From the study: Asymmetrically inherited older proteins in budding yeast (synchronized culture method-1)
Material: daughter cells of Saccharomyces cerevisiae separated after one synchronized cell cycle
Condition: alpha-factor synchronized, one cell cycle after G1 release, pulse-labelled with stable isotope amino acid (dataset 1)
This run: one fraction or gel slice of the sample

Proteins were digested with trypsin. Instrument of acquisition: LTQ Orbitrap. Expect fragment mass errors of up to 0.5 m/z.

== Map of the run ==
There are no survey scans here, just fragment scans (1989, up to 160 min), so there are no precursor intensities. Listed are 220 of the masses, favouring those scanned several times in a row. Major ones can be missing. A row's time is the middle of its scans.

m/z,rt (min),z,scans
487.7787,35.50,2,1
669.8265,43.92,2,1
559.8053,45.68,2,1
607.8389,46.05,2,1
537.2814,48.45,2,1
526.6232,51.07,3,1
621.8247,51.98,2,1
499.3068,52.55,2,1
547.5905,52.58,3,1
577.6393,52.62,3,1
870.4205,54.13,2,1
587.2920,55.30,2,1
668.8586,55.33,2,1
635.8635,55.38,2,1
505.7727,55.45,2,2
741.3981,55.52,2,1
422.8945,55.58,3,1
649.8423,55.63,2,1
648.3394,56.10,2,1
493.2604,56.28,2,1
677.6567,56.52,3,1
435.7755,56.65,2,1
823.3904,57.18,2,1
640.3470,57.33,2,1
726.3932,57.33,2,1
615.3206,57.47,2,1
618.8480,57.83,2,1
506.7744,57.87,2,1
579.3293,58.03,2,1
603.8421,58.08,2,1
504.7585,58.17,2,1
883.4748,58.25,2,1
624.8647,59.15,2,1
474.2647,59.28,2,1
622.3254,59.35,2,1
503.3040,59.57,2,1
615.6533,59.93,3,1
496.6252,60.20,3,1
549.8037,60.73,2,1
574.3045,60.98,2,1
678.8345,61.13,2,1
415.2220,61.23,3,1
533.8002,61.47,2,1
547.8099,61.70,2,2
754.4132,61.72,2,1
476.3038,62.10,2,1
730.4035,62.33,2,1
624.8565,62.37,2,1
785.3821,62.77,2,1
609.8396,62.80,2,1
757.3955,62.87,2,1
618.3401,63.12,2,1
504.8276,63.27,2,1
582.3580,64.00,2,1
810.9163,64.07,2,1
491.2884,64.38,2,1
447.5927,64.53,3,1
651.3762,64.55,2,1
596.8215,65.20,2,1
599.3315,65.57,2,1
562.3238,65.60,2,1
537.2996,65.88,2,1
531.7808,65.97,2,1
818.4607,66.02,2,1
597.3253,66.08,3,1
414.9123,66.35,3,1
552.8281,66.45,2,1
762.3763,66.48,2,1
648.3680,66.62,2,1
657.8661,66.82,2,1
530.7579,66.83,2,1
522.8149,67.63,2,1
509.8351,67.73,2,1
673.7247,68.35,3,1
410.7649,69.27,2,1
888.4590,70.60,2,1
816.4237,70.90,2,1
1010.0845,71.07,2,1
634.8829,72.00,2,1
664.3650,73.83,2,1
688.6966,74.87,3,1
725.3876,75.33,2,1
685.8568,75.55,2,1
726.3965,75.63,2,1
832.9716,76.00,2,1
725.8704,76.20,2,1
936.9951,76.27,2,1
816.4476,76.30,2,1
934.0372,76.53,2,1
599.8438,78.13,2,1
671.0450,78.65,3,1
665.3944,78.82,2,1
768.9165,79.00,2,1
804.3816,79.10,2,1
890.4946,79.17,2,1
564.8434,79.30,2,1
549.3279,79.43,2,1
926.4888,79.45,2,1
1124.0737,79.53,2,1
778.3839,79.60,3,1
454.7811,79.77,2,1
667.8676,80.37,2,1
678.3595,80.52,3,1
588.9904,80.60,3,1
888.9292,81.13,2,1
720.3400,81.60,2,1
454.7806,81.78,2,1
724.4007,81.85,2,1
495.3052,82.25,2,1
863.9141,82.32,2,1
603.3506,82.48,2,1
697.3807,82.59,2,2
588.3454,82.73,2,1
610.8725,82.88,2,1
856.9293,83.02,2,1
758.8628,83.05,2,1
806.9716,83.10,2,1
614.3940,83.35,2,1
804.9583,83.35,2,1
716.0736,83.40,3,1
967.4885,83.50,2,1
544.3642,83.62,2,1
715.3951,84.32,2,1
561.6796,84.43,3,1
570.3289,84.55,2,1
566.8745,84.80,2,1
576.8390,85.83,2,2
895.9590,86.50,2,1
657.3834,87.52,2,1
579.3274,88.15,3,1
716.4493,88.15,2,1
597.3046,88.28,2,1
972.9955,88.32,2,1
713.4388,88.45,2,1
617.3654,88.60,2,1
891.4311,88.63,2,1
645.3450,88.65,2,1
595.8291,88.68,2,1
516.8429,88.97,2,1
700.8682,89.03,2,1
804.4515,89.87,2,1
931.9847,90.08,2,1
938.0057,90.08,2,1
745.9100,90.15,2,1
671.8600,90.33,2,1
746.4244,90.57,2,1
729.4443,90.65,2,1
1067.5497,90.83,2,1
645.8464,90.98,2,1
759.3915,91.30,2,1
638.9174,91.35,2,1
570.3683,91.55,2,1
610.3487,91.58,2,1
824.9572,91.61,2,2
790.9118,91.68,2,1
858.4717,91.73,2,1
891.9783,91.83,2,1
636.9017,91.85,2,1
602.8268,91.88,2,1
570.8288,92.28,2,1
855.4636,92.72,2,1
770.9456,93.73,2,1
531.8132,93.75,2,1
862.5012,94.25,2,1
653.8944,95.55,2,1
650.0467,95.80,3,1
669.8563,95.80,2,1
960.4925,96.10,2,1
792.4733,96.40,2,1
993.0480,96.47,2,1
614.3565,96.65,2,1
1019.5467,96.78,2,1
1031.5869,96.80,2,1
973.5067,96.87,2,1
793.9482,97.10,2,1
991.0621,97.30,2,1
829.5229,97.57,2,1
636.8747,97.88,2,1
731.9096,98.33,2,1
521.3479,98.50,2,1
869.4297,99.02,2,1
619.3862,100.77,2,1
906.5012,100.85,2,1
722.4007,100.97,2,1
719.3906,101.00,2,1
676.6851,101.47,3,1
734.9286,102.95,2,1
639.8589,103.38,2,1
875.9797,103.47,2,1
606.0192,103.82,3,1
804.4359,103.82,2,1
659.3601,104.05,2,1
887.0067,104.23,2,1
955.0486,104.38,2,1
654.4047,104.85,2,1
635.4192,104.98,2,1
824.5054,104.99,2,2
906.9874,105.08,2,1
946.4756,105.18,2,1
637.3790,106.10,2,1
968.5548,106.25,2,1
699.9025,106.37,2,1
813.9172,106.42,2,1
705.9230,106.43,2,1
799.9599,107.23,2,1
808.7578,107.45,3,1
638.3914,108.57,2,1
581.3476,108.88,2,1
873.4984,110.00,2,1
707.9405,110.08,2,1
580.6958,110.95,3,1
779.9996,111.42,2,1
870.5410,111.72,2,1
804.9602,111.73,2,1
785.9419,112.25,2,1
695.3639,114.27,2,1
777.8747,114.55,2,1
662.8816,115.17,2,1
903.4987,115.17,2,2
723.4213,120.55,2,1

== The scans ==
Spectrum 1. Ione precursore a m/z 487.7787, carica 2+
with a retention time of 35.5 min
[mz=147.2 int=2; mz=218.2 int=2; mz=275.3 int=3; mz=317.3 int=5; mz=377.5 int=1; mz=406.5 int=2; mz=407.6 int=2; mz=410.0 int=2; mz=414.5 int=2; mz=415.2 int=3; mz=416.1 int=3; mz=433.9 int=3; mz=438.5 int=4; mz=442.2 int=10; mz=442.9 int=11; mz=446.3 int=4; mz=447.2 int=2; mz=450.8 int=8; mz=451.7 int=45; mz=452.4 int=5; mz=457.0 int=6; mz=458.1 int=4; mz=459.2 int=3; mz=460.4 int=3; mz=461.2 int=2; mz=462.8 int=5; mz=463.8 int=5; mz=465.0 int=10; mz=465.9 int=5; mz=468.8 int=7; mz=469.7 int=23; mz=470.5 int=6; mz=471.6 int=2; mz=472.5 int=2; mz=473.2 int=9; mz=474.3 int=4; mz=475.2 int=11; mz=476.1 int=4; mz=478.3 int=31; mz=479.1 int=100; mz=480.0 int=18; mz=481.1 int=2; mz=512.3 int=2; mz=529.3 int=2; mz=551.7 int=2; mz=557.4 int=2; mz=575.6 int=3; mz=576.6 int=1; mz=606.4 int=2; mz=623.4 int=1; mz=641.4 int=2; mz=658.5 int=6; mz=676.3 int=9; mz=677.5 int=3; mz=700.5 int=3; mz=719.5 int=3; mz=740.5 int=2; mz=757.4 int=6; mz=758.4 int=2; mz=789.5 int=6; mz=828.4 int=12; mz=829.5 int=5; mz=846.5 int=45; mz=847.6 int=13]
Suggested sequence: KGITEEVAK
Match confidence: confident
Protein: Large ribosomal subunit protein eL24A (RPL24A, P04449) (or a close relative)
Fragment annotation: precursor-H2O++ (479.1); y8 (846.5); y8 M+1 (847.6); b8 (828.4); y6 (676.3); b7 (757.4); y7 (789.5); y3 (317.3); y4 (446.3); y6 M+1 (677.5); b5 (529.3); b5-NH3 (512.3); y1 (147.2); y2 (218.2); b7 M+1 (758.4)

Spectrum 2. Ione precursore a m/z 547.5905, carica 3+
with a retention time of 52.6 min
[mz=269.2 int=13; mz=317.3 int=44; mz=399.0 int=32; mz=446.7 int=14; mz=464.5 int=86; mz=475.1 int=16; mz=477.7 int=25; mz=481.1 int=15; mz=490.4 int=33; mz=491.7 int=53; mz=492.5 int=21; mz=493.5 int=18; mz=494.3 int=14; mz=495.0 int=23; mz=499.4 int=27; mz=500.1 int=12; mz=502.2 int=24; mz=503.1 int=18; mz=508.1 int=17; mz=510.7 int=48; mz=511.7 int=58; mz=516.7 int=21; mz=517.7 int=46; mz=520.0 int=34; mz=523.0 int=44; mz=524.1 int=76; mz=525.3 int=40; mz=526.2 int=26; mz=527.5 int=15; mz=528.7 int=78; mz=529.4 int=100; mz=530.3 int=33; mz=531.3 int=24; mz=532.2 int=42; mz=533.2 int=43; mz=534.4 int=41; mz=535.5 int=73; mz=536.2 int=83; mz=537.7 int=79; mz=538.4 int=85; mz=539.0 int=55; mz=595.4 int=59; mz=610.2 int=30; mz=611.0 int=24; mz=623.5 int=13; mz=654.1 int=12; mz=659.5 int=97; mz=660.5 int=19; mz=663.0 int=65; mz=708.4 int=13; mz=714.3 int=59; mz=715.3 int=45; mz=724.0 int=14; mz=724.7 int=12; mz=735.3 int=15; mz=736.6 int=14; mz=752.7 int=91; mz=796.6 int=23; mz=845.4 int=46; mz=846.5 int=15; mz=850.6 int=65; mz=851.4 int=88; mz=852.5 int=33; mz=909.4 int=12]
Suggested sequence: HGQVYEMHLNDAAR
Match confidence: confident
Protein: Aminodeoxychorismate synthase (ABZ1, P37254)
Fragment annotation: y6 (659.5); y13++ (752.7); y8++ (464.5); y9++ (528.7); b11++ (663.0); b6 (714.3); b8++ (491.7); b7 (845.4); y3 (317.3); y7++ (399.0); y10++ (610.2); y13+++ (502.2); y7 (796.6); y6 M+1 (660.5); b7 M+1 (846.5); y12++ (724.0)

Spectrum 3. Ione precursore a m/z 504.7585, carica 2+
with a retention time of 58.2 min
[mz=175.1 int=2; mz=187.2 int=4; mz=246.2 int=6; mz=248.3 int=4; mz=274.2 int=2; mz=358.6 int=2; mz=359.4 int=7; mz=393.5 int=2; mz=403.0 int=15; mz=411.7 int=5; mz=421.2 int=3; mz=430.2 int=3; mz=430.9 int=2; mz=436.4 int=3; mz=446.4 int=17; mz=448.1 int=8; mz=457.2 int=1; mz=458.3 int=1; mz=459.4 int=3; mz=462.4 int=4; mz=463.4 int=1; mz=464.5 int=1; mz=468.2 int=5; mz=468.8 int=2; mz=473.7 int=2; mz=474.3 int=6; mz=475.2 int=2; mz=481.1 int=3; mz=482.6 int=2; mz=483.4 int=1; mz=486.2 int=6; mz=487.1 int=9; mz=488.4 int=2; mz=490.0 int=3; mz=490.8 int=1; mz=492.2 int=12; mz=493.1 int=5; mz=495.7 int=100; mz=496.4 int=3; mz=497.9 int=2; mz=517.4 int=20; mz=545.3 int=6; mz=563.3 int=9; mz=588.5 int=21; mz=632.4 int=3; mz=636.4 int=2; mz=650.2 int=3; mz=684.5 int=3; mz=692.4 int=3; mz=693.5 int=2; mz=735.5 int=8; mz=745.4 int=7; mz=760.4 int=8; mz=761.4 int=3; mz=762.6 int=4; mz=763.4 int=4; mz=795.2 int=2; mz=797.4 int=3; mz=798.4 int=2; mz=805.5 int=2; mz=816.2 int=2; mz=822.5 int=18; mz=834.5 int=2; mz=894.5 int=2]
Suggested sequence: GESFAASIAR
Match confidence: confident
Protein: Sterol 24-C-methyltransferase ERG6 (ERG6, P25087)
Fragment annotation: precursor-H2O++ (495.7); y6 (588.5); y5 (517.4); y8 (822.5); y4 (446.4); y8-H2O++ (403.0); b5 (492.2); b6 (563.3); y7 (735.5); b8-H2O (745.4); b6-H2O (545.3); b5-H2O (474.3); b5 M+1 (493.1); b8 (763.4); b2 (187.2); b4 (421.2); b7 (650.2); b7-H2O (632.4); y8-NH3 (805.5); b5-H2O M+1 (475.2); b9 (834.5)

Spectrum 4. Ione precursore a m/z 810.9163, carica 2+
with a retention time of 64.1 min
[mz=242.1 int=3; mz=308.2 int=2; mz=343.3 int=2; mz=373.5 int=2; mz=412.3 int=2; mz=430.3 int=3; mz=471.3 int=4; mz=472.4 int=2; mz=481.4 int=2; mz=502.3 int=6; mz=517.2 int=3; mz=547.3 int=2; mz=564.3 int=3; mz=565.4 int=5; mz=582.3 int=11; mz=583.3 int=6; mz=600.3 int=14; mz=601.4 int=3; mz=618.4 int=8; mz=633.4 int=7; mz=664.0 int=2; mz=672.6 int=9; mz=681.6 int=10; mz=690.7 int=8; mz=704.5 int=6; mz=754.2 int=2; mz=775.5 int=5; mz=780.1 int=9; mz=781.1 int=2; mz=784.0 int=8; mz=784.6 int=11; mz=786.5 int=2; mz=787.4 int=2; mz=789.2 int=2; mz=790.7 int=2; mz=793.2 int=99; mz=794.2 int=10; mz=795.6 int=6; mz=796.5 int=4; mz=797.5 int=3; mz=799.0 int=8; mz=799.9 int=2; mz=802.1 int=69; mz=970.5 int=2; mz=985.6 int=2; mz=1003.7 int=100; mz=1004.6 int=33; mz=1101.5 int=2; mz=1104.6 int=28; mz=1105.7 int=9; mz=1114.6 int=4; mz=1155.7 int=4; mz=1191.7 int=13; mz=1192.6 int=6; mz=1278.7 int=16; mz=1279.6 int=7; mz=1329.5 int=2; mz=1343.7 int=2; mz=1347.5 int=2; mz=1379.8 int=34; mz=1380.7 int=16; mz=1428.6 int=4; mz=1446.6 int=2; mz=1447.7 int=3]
Suggested sequence: LQTSSTPTTAMEVVR
Match confidence: confident
Protein: Mitochondrial glycine transporter YMC1 (YMC1, P32331)
Fragment annotation: y9 (1003.7); precursor-H2O++ (802.1); y13 (1379.8); y9 M+1 (1004.6); y10 (1104.6); y12 (1278.7); y13 M+1 (1380.7); b6-H2O (600.3); y11 (1191.7); y13-H2O++ (681.6); y10 M+1 (1105.7); b6 (618.4); y12 M+1 (1279.6); y5 (633.4); y6 (704.5); y4 (502.3); y11 M+1 (1192.6); b4 (430.3); y9-H2O (985.6); b10-H2O (970.5); b4-H2O (412.3); b11-H2O (1101.5); b3 (343.3); y7-H2O (787.4)

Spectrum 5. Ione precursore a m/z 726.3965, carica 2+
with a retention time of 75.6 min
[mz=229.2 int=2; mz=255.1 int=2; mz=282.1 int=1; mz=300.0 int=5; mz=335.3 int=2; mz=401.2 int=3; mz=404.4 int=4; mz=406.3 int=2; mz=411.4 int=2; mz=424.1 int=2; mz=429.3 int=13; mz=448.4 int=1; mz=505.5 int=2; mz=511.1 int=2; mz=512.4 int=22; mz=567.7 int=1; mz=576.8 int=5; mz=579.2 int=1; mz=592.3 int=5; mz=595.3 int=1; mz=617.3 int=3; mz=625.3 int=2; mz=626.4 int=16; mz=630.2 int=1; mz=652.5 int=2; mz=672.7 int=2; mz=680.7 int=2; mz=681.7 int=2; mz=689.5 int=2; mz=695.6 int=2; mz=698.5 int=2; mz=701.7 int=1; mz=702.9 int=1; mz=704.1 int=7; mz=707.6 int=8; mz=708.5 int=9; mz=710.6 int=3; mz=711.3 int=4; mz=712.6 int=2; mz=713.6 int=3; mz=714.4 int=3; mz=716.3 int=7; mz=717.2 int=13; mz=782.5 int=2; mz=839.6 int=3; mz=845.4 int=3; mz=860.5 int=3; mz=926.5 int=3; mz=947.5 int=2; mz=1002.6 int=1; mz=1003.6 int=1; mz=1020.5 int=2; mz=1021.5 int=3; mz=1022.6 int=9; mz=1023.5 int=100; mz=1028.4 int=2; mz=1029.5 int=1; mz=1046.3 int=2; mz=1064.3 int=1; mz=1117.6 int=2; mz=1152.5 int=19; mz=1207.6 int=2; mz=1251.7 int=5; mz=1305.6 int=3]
Suggested sequence: SIVEPSGALSVAGMK[+6.0201]
Match confidence: confident
Protein: Threonine dehydratase, mitochondrial (ILV1, P00927)
Fragment annotation: y11 (1023.5); y11++ (512.4); y12 (1152.5); y13++ (626.4); b4 (429.3); precursor-H2O++ (717.2); b11-H2O (1022.6); y13 (1251.7); y12++ (576.8); b3 (300.0); y7 (711.3); a4 (401.2); y9 (839.6); y10 (926.5)

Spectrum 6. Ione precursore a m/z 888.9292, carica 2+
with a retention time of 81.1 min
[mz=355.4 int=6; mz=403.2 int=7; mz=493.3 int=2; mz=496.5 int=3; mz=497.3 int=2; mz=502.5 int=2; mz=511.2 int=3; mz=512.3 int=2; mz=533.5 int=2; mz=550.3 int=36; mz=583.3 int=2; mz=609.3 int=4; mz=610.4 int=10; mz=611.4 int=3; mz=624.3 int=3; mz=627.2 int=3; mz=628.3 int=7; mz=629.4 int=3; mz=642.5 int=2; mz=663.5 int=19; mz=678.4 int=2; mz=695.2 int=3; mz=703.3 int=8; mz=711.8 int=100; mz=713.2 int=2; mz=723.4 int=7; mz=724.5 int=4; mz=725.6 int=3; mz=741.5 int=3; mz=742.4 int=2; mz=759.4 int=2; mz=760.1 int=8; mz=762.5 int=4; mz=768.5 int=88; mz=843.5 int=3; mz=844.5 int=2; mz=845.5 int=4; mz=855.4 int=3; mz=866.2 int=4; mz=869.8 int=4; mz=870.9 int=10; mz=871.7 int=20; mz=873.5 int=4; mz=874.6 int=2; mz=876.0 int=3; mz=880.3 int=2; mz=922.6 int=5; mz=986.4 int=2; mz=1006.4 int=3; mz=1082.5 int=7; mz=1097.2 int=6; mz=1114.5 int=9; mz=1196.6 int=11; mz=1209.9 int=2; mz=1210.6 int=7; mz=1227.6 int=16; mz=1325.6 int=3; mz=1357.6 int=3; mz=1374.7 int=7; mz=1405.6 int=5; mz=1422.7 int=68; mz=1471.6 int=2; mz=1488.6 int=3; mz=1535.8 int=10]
Suggested sequence: LQLPENC[+57.0215]C[+57.0215]VIFNNR
Match confidence: confident
Protein: Probable oxidoreductase AIM17 (AIM17, P23180)
Fragment annotation: y11++ (711.8); y12++ (768.5); y11 (1422.7); y4 (550.3); y5 or y10++ (663.5); b10 (1227.6); y9 (1196.6); y12 (1535.8); b9 (1114.5); y8 (1082.5); y3 (403.2); b10-NH3 (1210.6); b11 (1374.7); b3 (355.4); y11-NH3 (1405.6); y7 (922.6); y6 (762.5); b11-NH3 (1357.6); y10 (1325.6); b7 (855.4); b6-NH3 (678.4)

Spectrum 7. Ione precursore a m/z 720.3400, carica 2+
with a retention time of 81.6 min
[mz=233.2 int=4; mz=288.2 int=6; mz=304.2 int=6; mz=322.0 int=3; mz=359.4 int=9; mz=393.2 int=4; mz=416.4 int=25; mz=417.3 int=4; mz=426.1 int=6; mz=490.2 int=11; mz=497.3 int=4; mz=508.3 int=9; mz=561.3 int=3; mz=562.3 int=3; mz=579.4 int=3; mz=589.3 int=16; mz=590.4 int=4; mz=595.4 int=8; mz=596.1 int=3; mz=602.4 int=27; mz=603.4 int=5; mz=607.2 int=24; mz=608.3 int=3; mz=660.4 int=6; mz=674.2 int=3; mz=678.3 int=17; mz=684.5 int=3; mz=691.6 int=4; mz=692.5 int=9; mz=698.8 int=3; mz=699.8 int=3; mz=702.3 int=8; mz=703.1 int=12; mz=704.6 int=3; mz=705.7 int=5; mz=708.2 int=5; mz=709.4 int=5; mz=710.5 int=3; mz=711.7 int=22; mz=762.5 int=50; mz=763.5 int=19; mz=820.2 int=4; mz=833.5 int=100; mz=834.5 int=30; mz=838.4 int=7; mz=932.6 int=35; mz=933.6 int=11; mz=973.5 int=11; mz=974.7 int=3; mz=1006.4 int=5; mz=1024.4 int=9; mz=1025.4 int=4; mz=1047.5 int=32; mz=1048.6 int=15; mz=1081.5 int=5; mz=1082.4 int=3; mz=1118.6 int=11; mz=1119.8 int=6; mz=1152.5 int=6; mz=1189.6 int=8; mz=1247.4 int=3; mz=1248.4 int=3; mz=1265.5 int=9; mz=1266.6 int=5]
Suggested sequence: YSAADVAC[+57.0215]WGALR
Match confidence: confident
Protein: Glutamate--tRNA ligase, cytoplasmic (GUS1, P46655)
Fragment annotation: y7 (833.5); y6 (762.5); y8 (932.6); y9 (1047.5); y7 M+1 (834.5); y5 (602.4); y4 (416.4); b6 (607.2); precursor-H2O++ (711.7); y6 M+1 (763.5); b7 (678.3); b6-H2O (589.3); y9 M+1 (1048.6); y10 (1118.6); b5-H2O (490.2); y8 M+1 (933.6); b9 (1024.4); b12 (1265.5); y3 (359.4); b5 (508.3); y11 (1189.6); y11++ (595.4); b8 (838.4); b11 (1152.5); y2 (288.2); y10 M+1 (1119.8); b7-H2O (660.4); b3-H2O (304.2); b9-H2O (1006.4); b10 (1081.5); b12 M+1 (1266.6); y5 M+1 (603.4); b4 (393.2); b9 M+1 (1025.4); b2-H2O (233.2); b6-H2O M+1 (590.4); a6 (579.4); b6 M+1 (608.3); b10 M+1 (1082.4); b3 (322.0)

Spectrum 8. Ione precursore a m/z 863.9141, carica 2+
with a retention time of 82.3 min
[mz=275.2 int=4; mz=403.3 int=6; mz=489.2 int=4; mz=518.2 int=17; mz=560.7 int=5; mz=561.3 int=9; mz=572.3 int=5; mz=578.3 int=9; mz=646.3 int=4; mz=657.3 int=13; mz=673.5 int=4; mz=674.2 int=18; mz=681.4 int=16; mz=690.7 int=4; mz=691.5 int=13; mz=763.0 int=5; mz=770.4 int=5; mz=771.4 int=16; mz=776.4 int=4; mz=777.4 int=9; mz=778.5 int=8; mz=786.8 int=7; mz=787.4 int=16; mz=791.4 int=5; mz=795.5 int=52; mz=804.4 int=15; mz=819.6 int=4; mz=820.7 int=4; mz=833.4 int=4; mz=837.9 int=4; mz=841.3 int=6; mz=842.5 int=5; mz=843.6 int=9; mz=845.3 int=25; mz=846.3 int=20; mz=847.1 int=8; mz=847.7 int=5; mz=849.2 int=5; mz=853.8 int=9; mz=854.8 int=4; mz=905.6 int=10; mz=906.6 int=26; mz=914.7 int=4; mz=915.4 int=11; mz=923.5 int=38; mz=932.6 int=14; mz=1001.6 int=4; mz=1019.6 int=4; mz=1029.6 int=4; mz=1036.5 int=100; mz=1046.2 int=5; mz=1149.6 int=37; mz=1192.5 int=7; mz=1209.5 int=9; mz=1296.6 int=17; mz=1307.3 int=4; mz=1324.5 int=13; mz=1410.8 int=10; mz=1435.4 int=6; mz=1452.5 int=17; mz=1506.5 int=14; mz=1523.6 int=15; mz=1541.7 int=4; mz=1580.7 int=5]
Suggested sequence: GQMNFILQNYDQAGK
Match confidence: confident
Protein: Mitochondrial import receptor subunit TOM70 (TOM70, P07213)
Fragment annotation: y9 (1036.5); y7 (795.5); y8 (923.5); y10 (1149.6); b6-NH3 (674.2); y11 (1296.6); b12 (1452.5); y5 (518.2); y13++ (771.4); y6 (681.4); b7-NH3 (787.4); b7 (804.4); b13 (1523.6); b8 (932.6); b6 (691.5); b11 (1324.5); b8-NH3 (915.4); y12 (1410.8); b5-NH3 (561.3); b10 (1209.5); y7-H2O (777.4); b5 (578.3); b10-NH3 (1192.5); b14 (1580.7); a7 (776.4); y9-NH3 (1019.6); y13 (1541.7); b9-NH3 (1029.6); y3 (275.2)

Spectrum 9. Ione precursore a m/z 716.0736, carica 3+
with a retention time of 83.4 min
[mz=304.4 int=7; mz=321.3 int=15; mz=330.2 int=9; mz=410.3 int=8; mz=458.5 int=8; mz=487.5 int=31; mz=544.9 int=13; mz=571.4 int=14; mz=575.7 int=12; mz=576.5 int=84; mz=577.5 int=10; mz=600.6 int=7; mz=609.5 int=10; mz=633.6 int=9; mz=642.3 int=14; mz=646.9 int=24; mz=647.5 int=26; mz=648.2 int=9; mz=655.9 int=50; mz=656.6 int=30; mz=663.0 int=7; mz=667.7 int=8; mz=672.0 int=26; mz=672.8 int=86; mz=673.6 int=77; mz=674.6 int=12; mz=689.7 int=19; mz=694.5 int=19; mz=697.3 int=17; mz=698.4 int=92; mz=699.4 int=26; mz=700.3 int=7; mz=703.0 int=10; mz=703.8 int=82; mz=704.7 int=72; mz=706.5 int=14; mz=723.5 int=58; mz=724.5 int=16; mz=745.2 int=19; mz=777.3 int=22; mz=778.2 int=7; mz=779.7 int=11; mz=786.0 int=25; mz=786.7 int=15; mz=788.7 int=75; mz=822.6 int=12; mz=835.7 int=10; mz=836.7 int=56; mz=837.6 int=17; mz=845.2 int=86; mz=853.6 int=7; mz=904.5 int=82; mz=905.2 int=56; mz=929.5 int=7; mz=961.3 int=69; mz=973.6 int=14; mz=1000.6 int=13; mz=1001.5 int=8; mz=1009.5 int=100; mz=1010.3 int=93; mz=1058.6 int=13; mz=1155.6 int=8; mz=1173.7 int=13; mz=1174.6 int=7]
Suggested sequence: K[+6.0201]PILISAAEEDHIFPANLR[+6.0201]
Match confidence: confident
Protein: Protein AIM2 (AIM2, P39721)
Fragment annotation: y15++ (845.2); y5 (576.5); y14++ (788.7); y6 (723.5); y7 (836.7); b12++ (655.9); y8++ (487.5); b14++ (786.0); b14-H2O++ (777.3); y13++ (745.2); y7 M+1 (837.6); y6 M+1 (724.5); y8 (973.6); b5 (571.4); y6-NH3 (706.5); y9++ (544.9); b10 (1058.6); b11 (1173.7); y14-H2O++ (779.7); y5 M+1 (577.5); y10++ (609.5); b4 (458.5); y10-H2O++ (600.6); b11 M+1 (1174.6); b9 (929.5)

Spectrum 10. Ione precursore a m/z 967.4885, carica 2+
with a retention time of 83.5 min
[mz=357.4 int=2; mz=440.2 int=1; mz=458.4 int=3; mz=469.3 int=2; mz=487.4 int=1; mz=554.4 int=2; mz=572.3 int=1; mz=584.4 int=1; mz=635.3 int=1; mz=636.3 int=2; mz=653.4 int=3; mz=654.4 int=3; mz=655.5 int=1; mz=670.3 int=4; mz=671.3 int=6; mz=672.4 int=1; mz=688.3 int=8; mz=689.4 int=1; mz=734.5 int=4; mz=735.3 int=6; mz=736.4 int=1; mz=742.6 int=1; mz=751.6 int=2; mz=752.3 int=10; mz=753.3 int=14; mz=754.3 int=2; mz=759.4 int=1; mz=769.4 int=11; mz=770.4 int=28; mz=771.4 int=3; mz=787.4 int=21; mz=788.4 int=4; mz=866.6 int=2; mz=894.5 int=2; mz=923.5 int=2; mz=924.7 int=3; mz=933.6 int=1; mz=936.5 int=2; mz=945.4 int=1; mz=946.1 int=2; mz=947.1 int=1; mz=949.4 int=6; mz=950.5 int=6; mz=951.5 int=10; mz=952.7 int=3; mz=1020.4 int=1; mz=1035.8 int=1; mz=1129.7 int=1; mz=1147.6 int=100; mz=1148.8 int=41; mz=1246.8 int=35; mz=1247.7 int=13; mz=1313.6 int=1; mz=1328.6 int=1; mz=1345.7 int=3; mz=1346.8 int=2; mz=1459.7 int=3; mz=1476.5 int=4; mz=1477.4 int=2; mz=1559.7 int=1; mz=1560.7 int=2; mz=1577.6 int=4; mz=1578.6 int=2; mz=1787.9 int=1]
Suggested sequence: SDANSNVVPVGC[+57.0215]LYTPLK
Match confidence: confident
Protein: Protein transport protein SEC23 (SEC23, P15303)
Fragment annotation: y10 (1147.6); y10 M+1 (1148.8); y11 (1246.8); b8-NH3 (770.4); b8 (787.4); y11 M+1 (1247.7); b8-H2O (769.4); y8 (951.5); b7 (688.3); b7-NH3 (671.3); b14 (1476.5); b8 M+1 (788.4); b7-H2O (670.3); b15 (1577.6); y6 (734.5); y8 M+1 (952.7); y4 (458.4); y12 (1345.7); b8-NH3 M+1 (771.4); b15 M+1 (1578.6); y12 M+1 (1346.8); y3 (357.4); b14 M+1 (1477.4); y7 (894.5); b7 M+1 (689.4); b7-NH3 M+1 (672.4)

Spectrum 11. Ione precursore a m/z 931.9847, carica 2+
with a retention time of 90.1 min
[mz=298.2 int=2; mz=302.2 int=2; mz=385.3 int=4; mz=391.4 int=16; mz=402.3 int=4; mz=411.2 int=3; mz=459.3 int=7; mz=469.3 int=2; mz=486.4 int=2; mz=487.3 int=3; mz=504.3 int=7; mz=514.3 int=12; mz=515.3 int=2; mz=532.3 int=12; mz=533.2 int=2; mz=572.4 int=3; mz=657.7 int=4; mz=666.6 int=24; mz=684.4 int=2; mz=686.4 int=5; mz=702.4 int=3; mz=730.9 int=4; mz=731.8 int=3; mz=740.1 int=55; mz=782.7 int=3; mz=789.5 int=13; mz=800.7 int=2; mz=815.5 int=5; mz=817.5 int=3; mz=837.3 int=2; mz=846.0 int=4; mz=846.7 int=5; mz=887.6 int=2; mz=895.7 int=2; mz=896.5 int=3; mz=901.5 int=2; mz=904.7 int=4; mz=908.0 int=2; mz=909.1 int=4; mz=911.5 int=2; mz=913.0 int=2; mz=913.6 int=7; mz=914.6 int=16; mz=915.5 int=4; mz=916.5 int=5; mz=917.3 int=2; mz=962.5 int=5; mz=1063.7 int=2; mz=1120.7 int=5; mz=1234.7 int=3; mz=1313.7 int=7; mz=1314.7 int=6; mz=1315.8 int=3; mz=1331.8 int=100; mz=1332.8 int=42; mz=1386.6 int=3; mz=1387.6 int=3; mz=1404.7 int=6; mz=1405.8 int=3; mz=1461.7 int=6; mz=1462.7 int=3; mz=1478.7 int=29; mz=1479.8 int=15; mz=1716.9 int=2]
Suggested sequence: ATLVFPNGTFENLGPSAK
Match confidence: confident
Protein: Alanine/arginine aminopeptidase (AAP1, P37898)
Fragment annotation: y13 (1331.8); y14++ (740.1); y13 M+1 (1332.8); y14 (1478.7); y13++ (666.6); y14 M+1 (1479.8); y15++ (789.5); b5 or y10++ (532.3); b5-H2O (514.3); a5 (504.3); y13-H2O (1313.7); y5 (459.3); b13 (1404.7); y11 (1120.7); y7 (686.4); y9 (962.5); y8 (815.5); y16++ (846.0); b4 (385.3); y4 (402.3); b13-NH3 (1387.6); b13-H2O (1386.6); y6 (572.4); y17++ (896.5); b13 M+1 (1405.8); y12 (1234.7); b9 (901.5); y10 (1063.7); b17 (1716.9)

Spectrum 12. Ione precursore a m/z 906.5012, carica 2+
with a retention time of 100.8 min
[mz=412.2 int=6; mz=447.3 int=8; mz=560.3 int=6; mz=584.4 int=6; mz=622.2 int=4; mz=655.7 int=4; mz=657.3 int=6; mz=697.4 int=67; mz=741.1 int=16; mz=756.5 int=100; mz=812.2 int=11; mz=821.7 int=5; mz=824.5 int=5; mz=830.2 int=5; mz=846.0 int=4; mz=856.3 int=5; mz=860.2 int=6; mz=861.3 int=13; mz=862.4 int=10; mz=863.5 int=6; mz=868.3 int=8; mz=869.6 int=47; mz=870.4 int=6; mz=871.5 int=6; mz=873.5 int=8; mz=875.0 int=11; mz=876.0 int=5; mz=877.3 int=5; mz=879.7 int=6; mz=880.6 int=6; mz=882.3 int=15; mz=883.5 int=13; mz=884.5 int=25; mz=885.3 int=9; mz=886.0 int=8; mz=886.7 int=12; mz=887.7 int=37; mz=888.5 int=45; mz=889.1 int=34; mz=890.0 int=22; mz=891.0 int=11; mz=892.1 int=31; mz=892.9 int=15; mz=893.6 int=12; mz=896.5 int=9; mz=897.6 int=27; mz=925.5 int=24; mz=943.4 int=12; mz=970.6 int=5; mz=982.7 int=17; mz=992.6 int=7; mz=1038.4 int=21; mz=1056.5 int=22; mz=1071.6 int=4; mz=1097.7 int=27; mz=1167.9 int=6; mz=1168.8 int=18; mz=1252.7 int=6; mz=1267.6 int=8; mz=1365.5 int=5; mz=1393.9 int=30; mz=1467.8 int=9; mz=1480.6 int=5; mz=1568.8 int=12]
Suggested sequence: ISMSPQADILPVINSVK
Match confidence: confident
Protein: Protein HIR2 (HIR2, P32480)
Fragment annotation: y7 (756.5); y13++ or b7-H2O (697.4); y8 (869.6); y13 (1393.9); y10 (1097.7); precursor-H2O++ (897.6); b9-H2O (925.5); b10 (1056.5); y11 (1168.8); y9 (982.7); y14++ (741.1); b9 (943.4); y4 (447.3); y8 M+1 (870.4); b12 (1252.7); y5 (560.3)

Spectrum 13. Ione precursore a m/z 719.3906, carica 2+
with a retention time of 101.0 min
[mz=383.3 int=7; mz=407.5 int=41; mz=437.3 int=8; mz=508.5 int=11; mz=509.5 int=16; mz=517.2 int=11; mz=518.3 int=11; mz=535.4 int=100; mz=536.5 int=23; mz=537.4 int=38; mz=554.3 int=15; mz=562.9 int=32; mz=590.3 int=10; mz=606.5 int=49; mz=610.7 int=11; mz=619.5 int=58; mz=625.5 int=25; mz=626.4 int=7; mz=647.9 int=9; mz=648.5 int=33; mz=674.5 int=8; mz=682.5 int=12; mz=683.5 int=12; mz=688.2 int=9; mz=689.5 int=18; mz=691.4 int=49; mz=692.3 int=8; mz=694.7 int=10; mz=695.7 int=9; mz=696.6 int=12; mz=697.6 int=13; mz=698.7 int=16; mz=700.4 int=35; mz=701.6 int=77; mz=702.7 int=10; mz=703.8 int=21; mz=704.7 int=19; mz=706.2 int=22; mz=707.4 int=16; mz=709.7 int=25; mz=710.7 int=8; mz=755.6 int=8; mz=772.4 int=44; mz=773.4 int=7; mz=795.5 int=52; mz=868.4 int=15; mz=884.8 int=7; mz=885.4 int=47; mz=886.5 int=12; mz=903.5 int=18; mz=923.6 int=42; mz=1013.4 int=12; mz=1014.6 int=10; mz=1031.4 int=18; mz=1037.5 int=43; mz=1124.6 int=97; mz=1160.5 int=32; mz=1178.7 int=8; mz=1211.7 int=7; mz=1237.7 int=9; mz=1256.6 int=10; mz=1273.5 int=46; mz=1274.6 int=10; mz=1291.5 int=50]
Suggested sequence: EAISNQFIQFLK
Match confidence: confident
Protein: Vacuolar protein sorting-associated protein 1 (VPS1, P21576)
Fragment annotation: y4 (535.4); y9 (1124.6); y10++ (619.5); y6 (795.5); b7-H2O (772.4); y8 (1037.5); y7 (923.6); y3 (407.5); y5 (648.5); y9++ (562.9); y4 M+1 (536.5); b8 (903.5); y10 (1237.7); b10 (1178.7); b4-H2O (383.3)

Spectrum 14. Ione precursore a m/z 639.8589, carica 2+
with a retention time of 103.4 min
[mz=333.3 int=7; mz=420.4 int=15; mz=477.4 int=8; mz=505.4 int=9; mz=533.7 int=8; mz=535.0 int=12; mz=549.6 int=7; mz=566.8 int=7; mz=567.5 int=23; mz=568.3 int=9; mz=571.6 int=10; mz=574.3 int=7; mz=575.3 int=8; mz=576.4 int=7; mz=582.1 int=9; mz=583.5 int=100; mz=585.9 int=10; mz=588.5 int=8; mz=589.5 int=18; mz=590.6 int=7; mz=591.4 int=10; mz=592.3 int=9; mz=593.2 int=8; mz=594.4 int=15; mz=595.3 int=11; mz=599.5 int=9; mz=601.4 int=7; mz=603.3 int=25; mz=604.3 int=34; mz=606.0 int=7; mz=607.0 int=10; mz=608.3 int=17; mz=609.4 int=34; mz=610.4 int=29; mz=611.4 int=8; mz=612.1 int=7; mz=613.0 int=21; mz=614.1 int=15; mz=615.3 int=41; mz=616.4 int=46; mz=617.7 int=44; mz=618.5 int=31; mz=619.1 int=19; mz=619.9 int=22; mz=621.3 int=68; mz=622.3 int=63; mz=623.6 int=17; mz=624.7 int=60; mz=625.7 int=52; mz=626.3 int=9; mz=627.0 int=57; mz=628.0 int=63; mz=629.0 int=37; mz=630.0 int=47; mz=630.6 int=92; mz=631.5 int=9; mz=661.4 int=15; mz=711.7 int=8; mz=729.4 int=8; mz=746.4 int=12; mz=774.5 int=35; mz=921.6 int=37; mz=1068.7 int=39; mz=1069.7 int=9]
Suggested sequence: LPFFLQLSGEK
Match confidence: confident
Protein: U3 small nucleolar RNA-associated protein 21 (UTP21, Q06078)
Fragment annotation: y10++ (583.5); precursor-H2O++ (630.6); y9 (1068.7); y8 (921.6); y7 (774.5); y6 (661.4); y4 (420.4); y9++ (535.0); b6 (746.4); b4 (505.4); y9 M+1 (1069.7); a4 (477.4); b6-NH3 (729.4); b5-NH3 (601.4); y3 (333.3)

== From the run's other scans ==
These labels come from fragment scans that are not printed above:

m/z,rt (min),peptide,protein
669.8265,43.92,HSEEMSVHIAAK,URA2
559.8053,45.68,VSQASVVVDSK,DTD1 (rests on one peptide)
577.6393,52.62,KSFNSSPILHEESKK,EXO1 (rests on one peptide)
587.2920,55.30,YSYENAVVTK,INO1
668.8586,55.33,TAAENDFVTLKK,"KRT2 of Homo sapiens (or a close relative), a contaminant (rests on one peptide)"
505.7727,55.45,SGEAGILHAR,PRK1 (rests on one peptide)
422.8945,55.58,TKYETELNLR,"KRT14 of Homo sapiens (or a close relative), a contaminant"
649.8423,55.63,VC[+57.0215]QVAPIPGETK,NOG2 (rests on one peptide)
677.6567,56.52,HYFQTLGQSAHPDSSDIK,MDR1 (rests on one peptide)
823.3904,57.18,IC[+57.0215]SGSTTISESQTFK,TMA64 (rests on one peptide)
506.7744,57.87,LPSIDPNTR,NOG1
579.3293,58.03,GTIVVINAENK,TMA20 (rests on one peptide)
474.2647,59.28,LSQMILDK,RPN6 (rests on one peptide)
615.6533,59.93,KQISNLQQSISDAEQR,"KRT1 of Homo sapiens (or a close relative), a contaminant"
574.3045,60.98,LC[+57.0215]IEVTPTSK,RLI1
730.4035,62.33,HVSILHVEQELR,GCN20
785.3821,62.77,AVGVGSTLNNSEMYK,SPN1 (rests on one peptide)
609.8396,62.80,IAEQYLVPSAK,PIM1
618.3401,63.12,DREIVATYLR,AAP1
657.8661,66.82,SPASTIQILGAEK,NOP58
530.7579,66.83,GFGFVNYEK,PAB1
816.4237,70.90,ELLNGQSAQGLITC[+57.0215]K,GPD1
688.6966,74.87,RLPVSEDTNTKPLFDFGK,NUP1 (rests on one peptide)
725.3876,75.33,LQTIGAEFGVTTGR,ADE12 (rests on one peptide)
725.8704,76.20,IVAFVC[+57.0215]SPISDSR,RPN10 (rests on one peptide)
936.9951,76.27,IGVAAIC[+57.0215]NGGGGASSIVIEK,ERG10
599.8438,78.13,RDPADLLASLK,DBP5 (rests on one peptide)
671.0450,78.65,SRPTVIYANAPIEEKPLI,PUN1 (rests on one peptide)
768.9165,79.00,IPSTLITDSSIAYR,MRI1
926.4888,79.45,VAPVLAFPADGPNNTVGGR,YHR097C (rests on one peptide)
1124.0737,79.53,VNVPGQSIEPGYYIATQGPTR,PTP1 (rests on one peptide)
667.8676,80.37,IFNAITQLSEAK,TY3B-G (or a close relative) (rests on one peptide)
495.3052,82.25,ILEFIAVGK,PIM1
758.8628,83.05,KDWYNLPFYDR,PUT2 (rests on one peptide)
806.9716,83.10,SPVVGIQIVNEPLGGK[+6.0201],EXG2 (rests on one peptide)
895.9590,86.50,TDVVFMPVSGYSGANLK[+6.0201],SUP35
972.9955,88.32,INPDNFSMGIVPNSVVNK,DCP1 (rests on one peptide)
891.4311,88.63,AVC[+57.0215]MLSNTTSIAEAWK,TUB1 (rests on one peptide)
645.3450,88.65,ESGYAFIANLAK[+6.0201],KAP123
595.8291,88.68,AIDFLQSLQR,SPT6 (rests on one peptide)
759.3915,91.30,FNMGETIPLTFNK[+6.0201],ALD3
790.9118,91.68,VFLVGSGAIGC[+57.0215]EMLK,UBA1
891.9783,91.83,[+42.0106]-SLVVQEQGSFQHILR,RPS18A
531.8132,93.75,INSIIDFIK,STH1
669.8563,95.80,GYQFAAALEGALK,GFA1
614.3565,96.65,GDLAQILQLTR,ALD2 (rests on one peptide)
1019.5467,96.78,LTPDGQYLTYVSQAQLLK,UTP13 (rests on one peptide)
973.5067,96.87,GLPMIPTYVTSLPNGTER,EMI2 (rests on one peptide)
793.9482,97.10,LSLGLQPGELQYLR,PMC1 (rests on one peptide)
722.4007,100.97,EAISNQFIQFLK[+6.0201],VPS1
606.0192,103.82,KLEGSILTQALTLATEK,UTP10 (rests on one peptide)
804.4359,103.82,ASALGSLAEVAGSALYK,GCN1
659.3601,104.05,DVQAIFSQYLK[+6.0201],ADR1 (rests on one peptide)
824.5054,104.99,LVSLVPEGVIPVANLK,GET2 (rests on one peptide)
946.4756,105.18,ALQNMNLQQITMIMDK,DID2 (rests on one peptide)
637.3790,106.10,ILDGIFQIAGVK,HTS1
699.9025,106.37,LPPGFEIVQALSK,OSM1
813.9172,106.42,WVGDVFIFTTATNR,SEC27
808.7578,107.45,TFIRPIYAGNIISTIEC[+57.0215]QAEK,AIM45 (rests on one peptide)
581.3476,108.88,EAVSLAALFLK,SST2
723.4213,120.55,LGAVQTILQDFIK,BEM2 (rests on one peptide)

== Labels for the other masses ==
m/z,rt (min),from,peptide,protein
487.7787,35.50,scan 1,KGITEEVAK,RPL24A (or a close relative)
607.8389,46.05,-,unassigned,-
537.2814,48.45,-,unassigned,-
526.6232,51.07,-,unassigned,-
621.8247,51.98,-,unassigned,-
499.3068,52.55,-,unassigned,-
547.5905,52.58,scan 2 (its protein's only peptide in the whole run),HGQVYEMHLNDAAR,ABZ1 (rests on one peptide)
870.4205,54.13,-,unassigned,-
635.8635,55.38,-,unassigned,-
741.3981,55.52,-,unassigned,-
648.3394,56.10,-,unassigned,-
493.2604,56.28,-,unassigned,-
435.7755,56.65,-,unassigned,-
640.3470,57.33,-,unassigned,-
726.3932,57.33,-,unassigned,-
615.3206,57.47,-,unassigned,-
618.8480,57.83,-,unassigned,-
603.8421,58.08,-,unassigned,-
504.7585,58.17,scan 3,GESFAASIAR,ERG6
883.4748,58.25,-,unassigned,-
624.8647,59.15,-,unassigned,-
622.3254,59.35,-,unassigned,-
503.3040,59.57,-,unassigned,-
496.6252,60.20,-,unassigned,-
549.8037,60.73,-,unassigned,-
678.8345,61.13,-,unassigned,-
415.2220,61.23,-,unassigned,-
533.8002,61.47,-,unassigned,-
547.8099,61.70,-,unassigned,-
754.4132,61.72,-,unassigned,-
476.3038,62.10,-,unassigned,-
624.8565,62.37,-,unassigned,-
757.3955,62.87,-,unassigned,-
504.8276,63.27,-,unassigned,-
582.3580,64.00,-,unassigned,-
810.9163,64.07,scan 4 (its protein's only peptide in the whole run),LQTSSTPTTAMEVVR,YMC1 (rests on one peptide)
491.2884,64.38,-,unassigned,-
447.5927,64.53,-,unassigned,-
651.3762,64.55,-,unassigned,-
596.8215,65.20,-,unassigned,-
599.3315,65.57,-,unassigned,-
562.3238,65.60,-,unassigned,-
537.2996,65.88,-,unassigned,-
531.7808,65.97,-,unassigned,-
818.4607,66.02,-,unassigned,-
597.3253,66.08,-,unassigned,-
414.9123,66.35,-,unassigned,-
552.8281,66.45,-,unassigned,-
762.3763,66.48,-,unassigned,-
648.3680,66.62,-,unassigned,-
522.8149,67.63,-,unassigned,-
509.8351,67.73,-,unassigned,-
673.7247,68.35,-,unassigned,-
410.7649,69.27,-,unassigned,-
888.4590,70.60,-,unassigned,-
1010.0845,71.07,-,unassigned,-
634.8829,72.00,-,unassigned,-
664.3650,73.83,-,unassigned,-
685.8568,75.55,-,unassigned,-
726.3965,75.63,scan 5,SIVEPSGALSVAGMK[+6.0201],ILV1
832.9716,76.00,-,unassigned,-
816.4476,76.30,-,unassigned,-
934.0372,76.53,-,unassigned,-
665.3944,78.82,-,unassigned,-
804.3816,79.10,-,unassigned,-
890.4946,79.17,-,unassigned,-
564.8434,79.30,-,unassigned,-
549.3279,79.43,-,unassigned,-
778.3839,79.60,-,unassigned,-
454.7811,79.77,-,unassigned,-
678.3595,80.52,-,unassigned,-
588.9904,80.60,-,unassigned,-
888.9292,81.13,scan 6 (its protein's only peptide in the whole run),LQLPENC[+57.0215]C[+57.0215]VIFNNR,AIM17 (rests on one peptide)
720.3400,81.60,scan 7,YSAADVAC[+57.0215]WGALR,GUS1
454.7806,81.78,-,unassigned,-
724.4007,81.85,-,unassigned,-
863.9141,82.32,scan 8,GQMNFILQNYDQAGK,TOM70
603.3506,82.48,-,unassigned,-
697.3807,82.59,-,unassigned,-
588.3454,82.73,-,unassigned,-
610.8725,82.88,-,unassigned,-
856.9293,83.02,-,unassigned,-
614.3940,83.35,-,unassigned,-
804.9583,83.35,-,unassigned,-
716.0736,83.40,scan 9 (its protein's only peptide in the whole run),K[+6.0201]PILISAAEEDHIFPANLR[+6.0201],AIM2 (rests on one peptide)
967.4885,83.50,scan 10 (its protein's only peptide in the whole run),SDANSNVVPVGC[+57.0215]LYTPLK,SEC23 (rests on one peptide)
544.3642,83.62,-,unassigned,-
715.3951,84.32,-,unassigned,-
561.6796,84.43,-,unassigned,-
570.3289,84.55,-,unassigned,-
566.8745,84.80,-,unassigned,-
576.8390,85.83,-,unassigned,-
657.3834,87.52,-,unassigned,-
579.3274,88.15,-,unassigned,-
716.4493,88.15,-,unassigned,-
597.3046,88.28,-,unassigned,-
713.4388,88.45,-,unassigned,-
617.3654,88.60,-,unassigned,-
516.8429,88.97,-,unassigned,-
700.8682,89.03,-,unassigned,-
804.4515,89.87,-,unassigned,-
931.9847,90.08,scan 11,ATLVFPNGTFENLGPSAK,AAP1
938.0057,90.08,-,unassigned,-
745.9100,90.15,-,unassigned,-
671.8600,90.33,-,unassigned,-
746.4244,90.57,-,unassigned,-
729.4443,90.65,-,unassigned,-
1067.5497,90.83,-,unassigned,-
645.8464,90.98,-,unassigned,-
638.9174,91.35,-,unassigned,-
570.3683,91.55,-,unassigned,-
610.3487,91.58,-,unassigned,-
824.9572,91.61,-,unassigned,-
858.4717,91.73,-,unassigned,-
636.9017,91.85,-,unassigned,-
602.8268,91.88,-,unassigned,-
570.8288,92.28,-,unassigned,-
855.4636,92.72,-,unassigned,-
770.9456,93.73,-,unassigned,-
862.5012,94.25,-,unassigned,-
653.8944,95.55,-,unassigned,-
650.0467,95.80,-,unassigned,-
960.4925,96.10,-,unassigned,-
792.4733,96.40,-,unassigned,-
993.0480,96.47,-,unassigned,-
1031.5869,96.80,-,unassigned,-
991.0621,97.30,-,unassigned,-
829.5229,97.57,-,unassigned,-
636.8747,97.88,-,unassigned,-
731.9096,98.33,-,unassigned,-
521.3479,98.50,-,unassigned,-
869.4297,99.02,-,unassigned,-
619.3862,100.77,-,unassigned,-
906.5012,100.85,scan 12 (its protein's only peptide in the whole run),ISMSPQADILPVINSVK,HIR2 (rests on one peptide)
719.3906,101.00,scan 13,EAISNQFIQFLK,VPS1
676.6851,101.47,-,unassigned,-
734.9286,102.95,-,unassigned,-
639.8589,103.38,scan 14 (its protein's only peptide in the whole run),LPFFLQLSGEK,UTP21 (rests on one peptide)
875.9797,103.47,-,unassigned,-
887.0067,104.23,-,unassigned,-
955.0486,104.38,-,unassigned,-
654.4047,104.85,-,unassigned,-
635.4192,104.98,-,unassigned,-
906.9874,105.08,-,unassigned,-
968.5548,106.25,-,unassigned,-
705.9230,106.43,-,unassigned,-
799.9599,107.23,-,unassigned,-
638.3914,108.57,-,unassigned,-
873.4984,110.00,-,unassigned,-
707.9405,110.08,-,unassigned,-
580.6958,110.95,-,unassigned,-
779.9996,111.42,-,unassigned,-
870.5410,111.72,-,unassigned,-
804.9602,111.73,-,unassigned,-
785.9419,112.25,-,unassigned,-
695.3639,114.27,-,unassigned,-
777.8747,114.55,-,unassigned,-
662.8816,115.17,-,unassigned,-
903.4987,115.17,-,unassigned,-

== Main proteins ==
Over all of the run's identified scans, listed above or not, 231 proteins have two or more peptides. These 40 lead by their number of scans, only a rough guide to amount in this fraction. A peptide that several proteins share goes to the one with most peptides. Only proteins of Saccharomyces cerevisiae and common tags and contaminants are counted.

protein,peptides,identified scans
"Enolase 2 (ENO2, P00925) (or a close relative)",2,33
"Elongation factor 2 (EFT1, P32324)",9,14
"Pyruvate kinase 1 (CDC19, P00549)",5,12
"Multifunctional protein URA2 (URA2, P07259)",10,11
"Elongation factor 1-alpha (TEF1, P02994)",4,10
"Acetyl-CoA carboxylase (ACC1, Q00955)",8,9
"Fatty acid synthase subunit alpha (FAS2, P19097)",8,9
"Magnesium-activated aldehyde dehydrogenase, cytosolic (ALD6, P54115)",8,9
"Fatty acid synthase subunit beta (FAS1, P07149)",7,9
"Pyruvate decarboxylase isozyme 1 (PDC1, P06169)",3,9
"Phosphoglycerate kinase (PGK1, P00560)",3,9
"Large ribosomal subunit protein uL14A (RPL23A, P0CX41)",2,9
"Importin subunit beta-4 (KAP123, P40069)",6,8
"Adenosylhomocysteinase (SAH1, P39954)",6,8
"Heat shock protein SSA2 (SSA2, P10592) (or a close relative)",6,8
"Ribosome-associated molecular chaperone SSB2 (SSB2, P40150)",5,8
"Fructose-bisphosphate aldolase (FBA1, P14540)",4,8
"Heat shock protein 104 (HSP104, P31539)",7,7
"ATP-dependent 6-phosphofructokinase subunit alpha (PFK1, P16861)",7,7
"ATP synthase subunit beta, mitochondrial (ATP2, P00830)",6,7
"Lysine--tRNA ligase, cytoplasmic (KRS1, P15180)",5,7
"Elongation factor 3A (YEF3, P16521)",5,7
"Hexokinase-2 (HXK2, P04807)",5,7
"Cystathionine beta-synthase (CYS4, P32582)",5,6
"3-isopropylmalate dehydratase (LEU1, P07264)",5,6
"ATP-dependent molecular chaperone HSC82 (HSC82, P15108) (or a close relative)",4,6
"Heat shock protein homolog SSE1 (SSE1, P32589)",4,6
"Glucose-6-phosphate isomerase (PGI1, P12709)",4,6
"Large ribosomal subunit protein eL30 (RPL30, P14120)",2,6
"ATP-dependent RNA helicase DED1 (DED1, P06634)",5,5
"Leucine--tRNA ligase, cytoplasmic (CDC60, P26637)",5,5
"Protein SCP160 (SCP160, P06105)",5,5
"Keratin, type II cytoskeletal 1 (KRT1, P04264, Homo sapiens), a common contaminant",5,5
"Small ribosomal subunit protein eS21A (RPS21A, P0C0V8)",4,5
"Clustered mitochondria protein 1 (CLU1, Q03690)",4,5
"Nucleolar protein 58 (NOP58, Q12499)",4,5
"Peroxiredoxin AHP1 (AHP1, P38013)",3,5
"Eukaryotic translation initiation factor 3 subunit I (TIF34, P40217)",2,5
"Nuclear segregation protein BFR1 (BFR1, P38934)",4,4
"eIF-2-alpha kinase activator GCN1 (GCN1, P33892)",4,4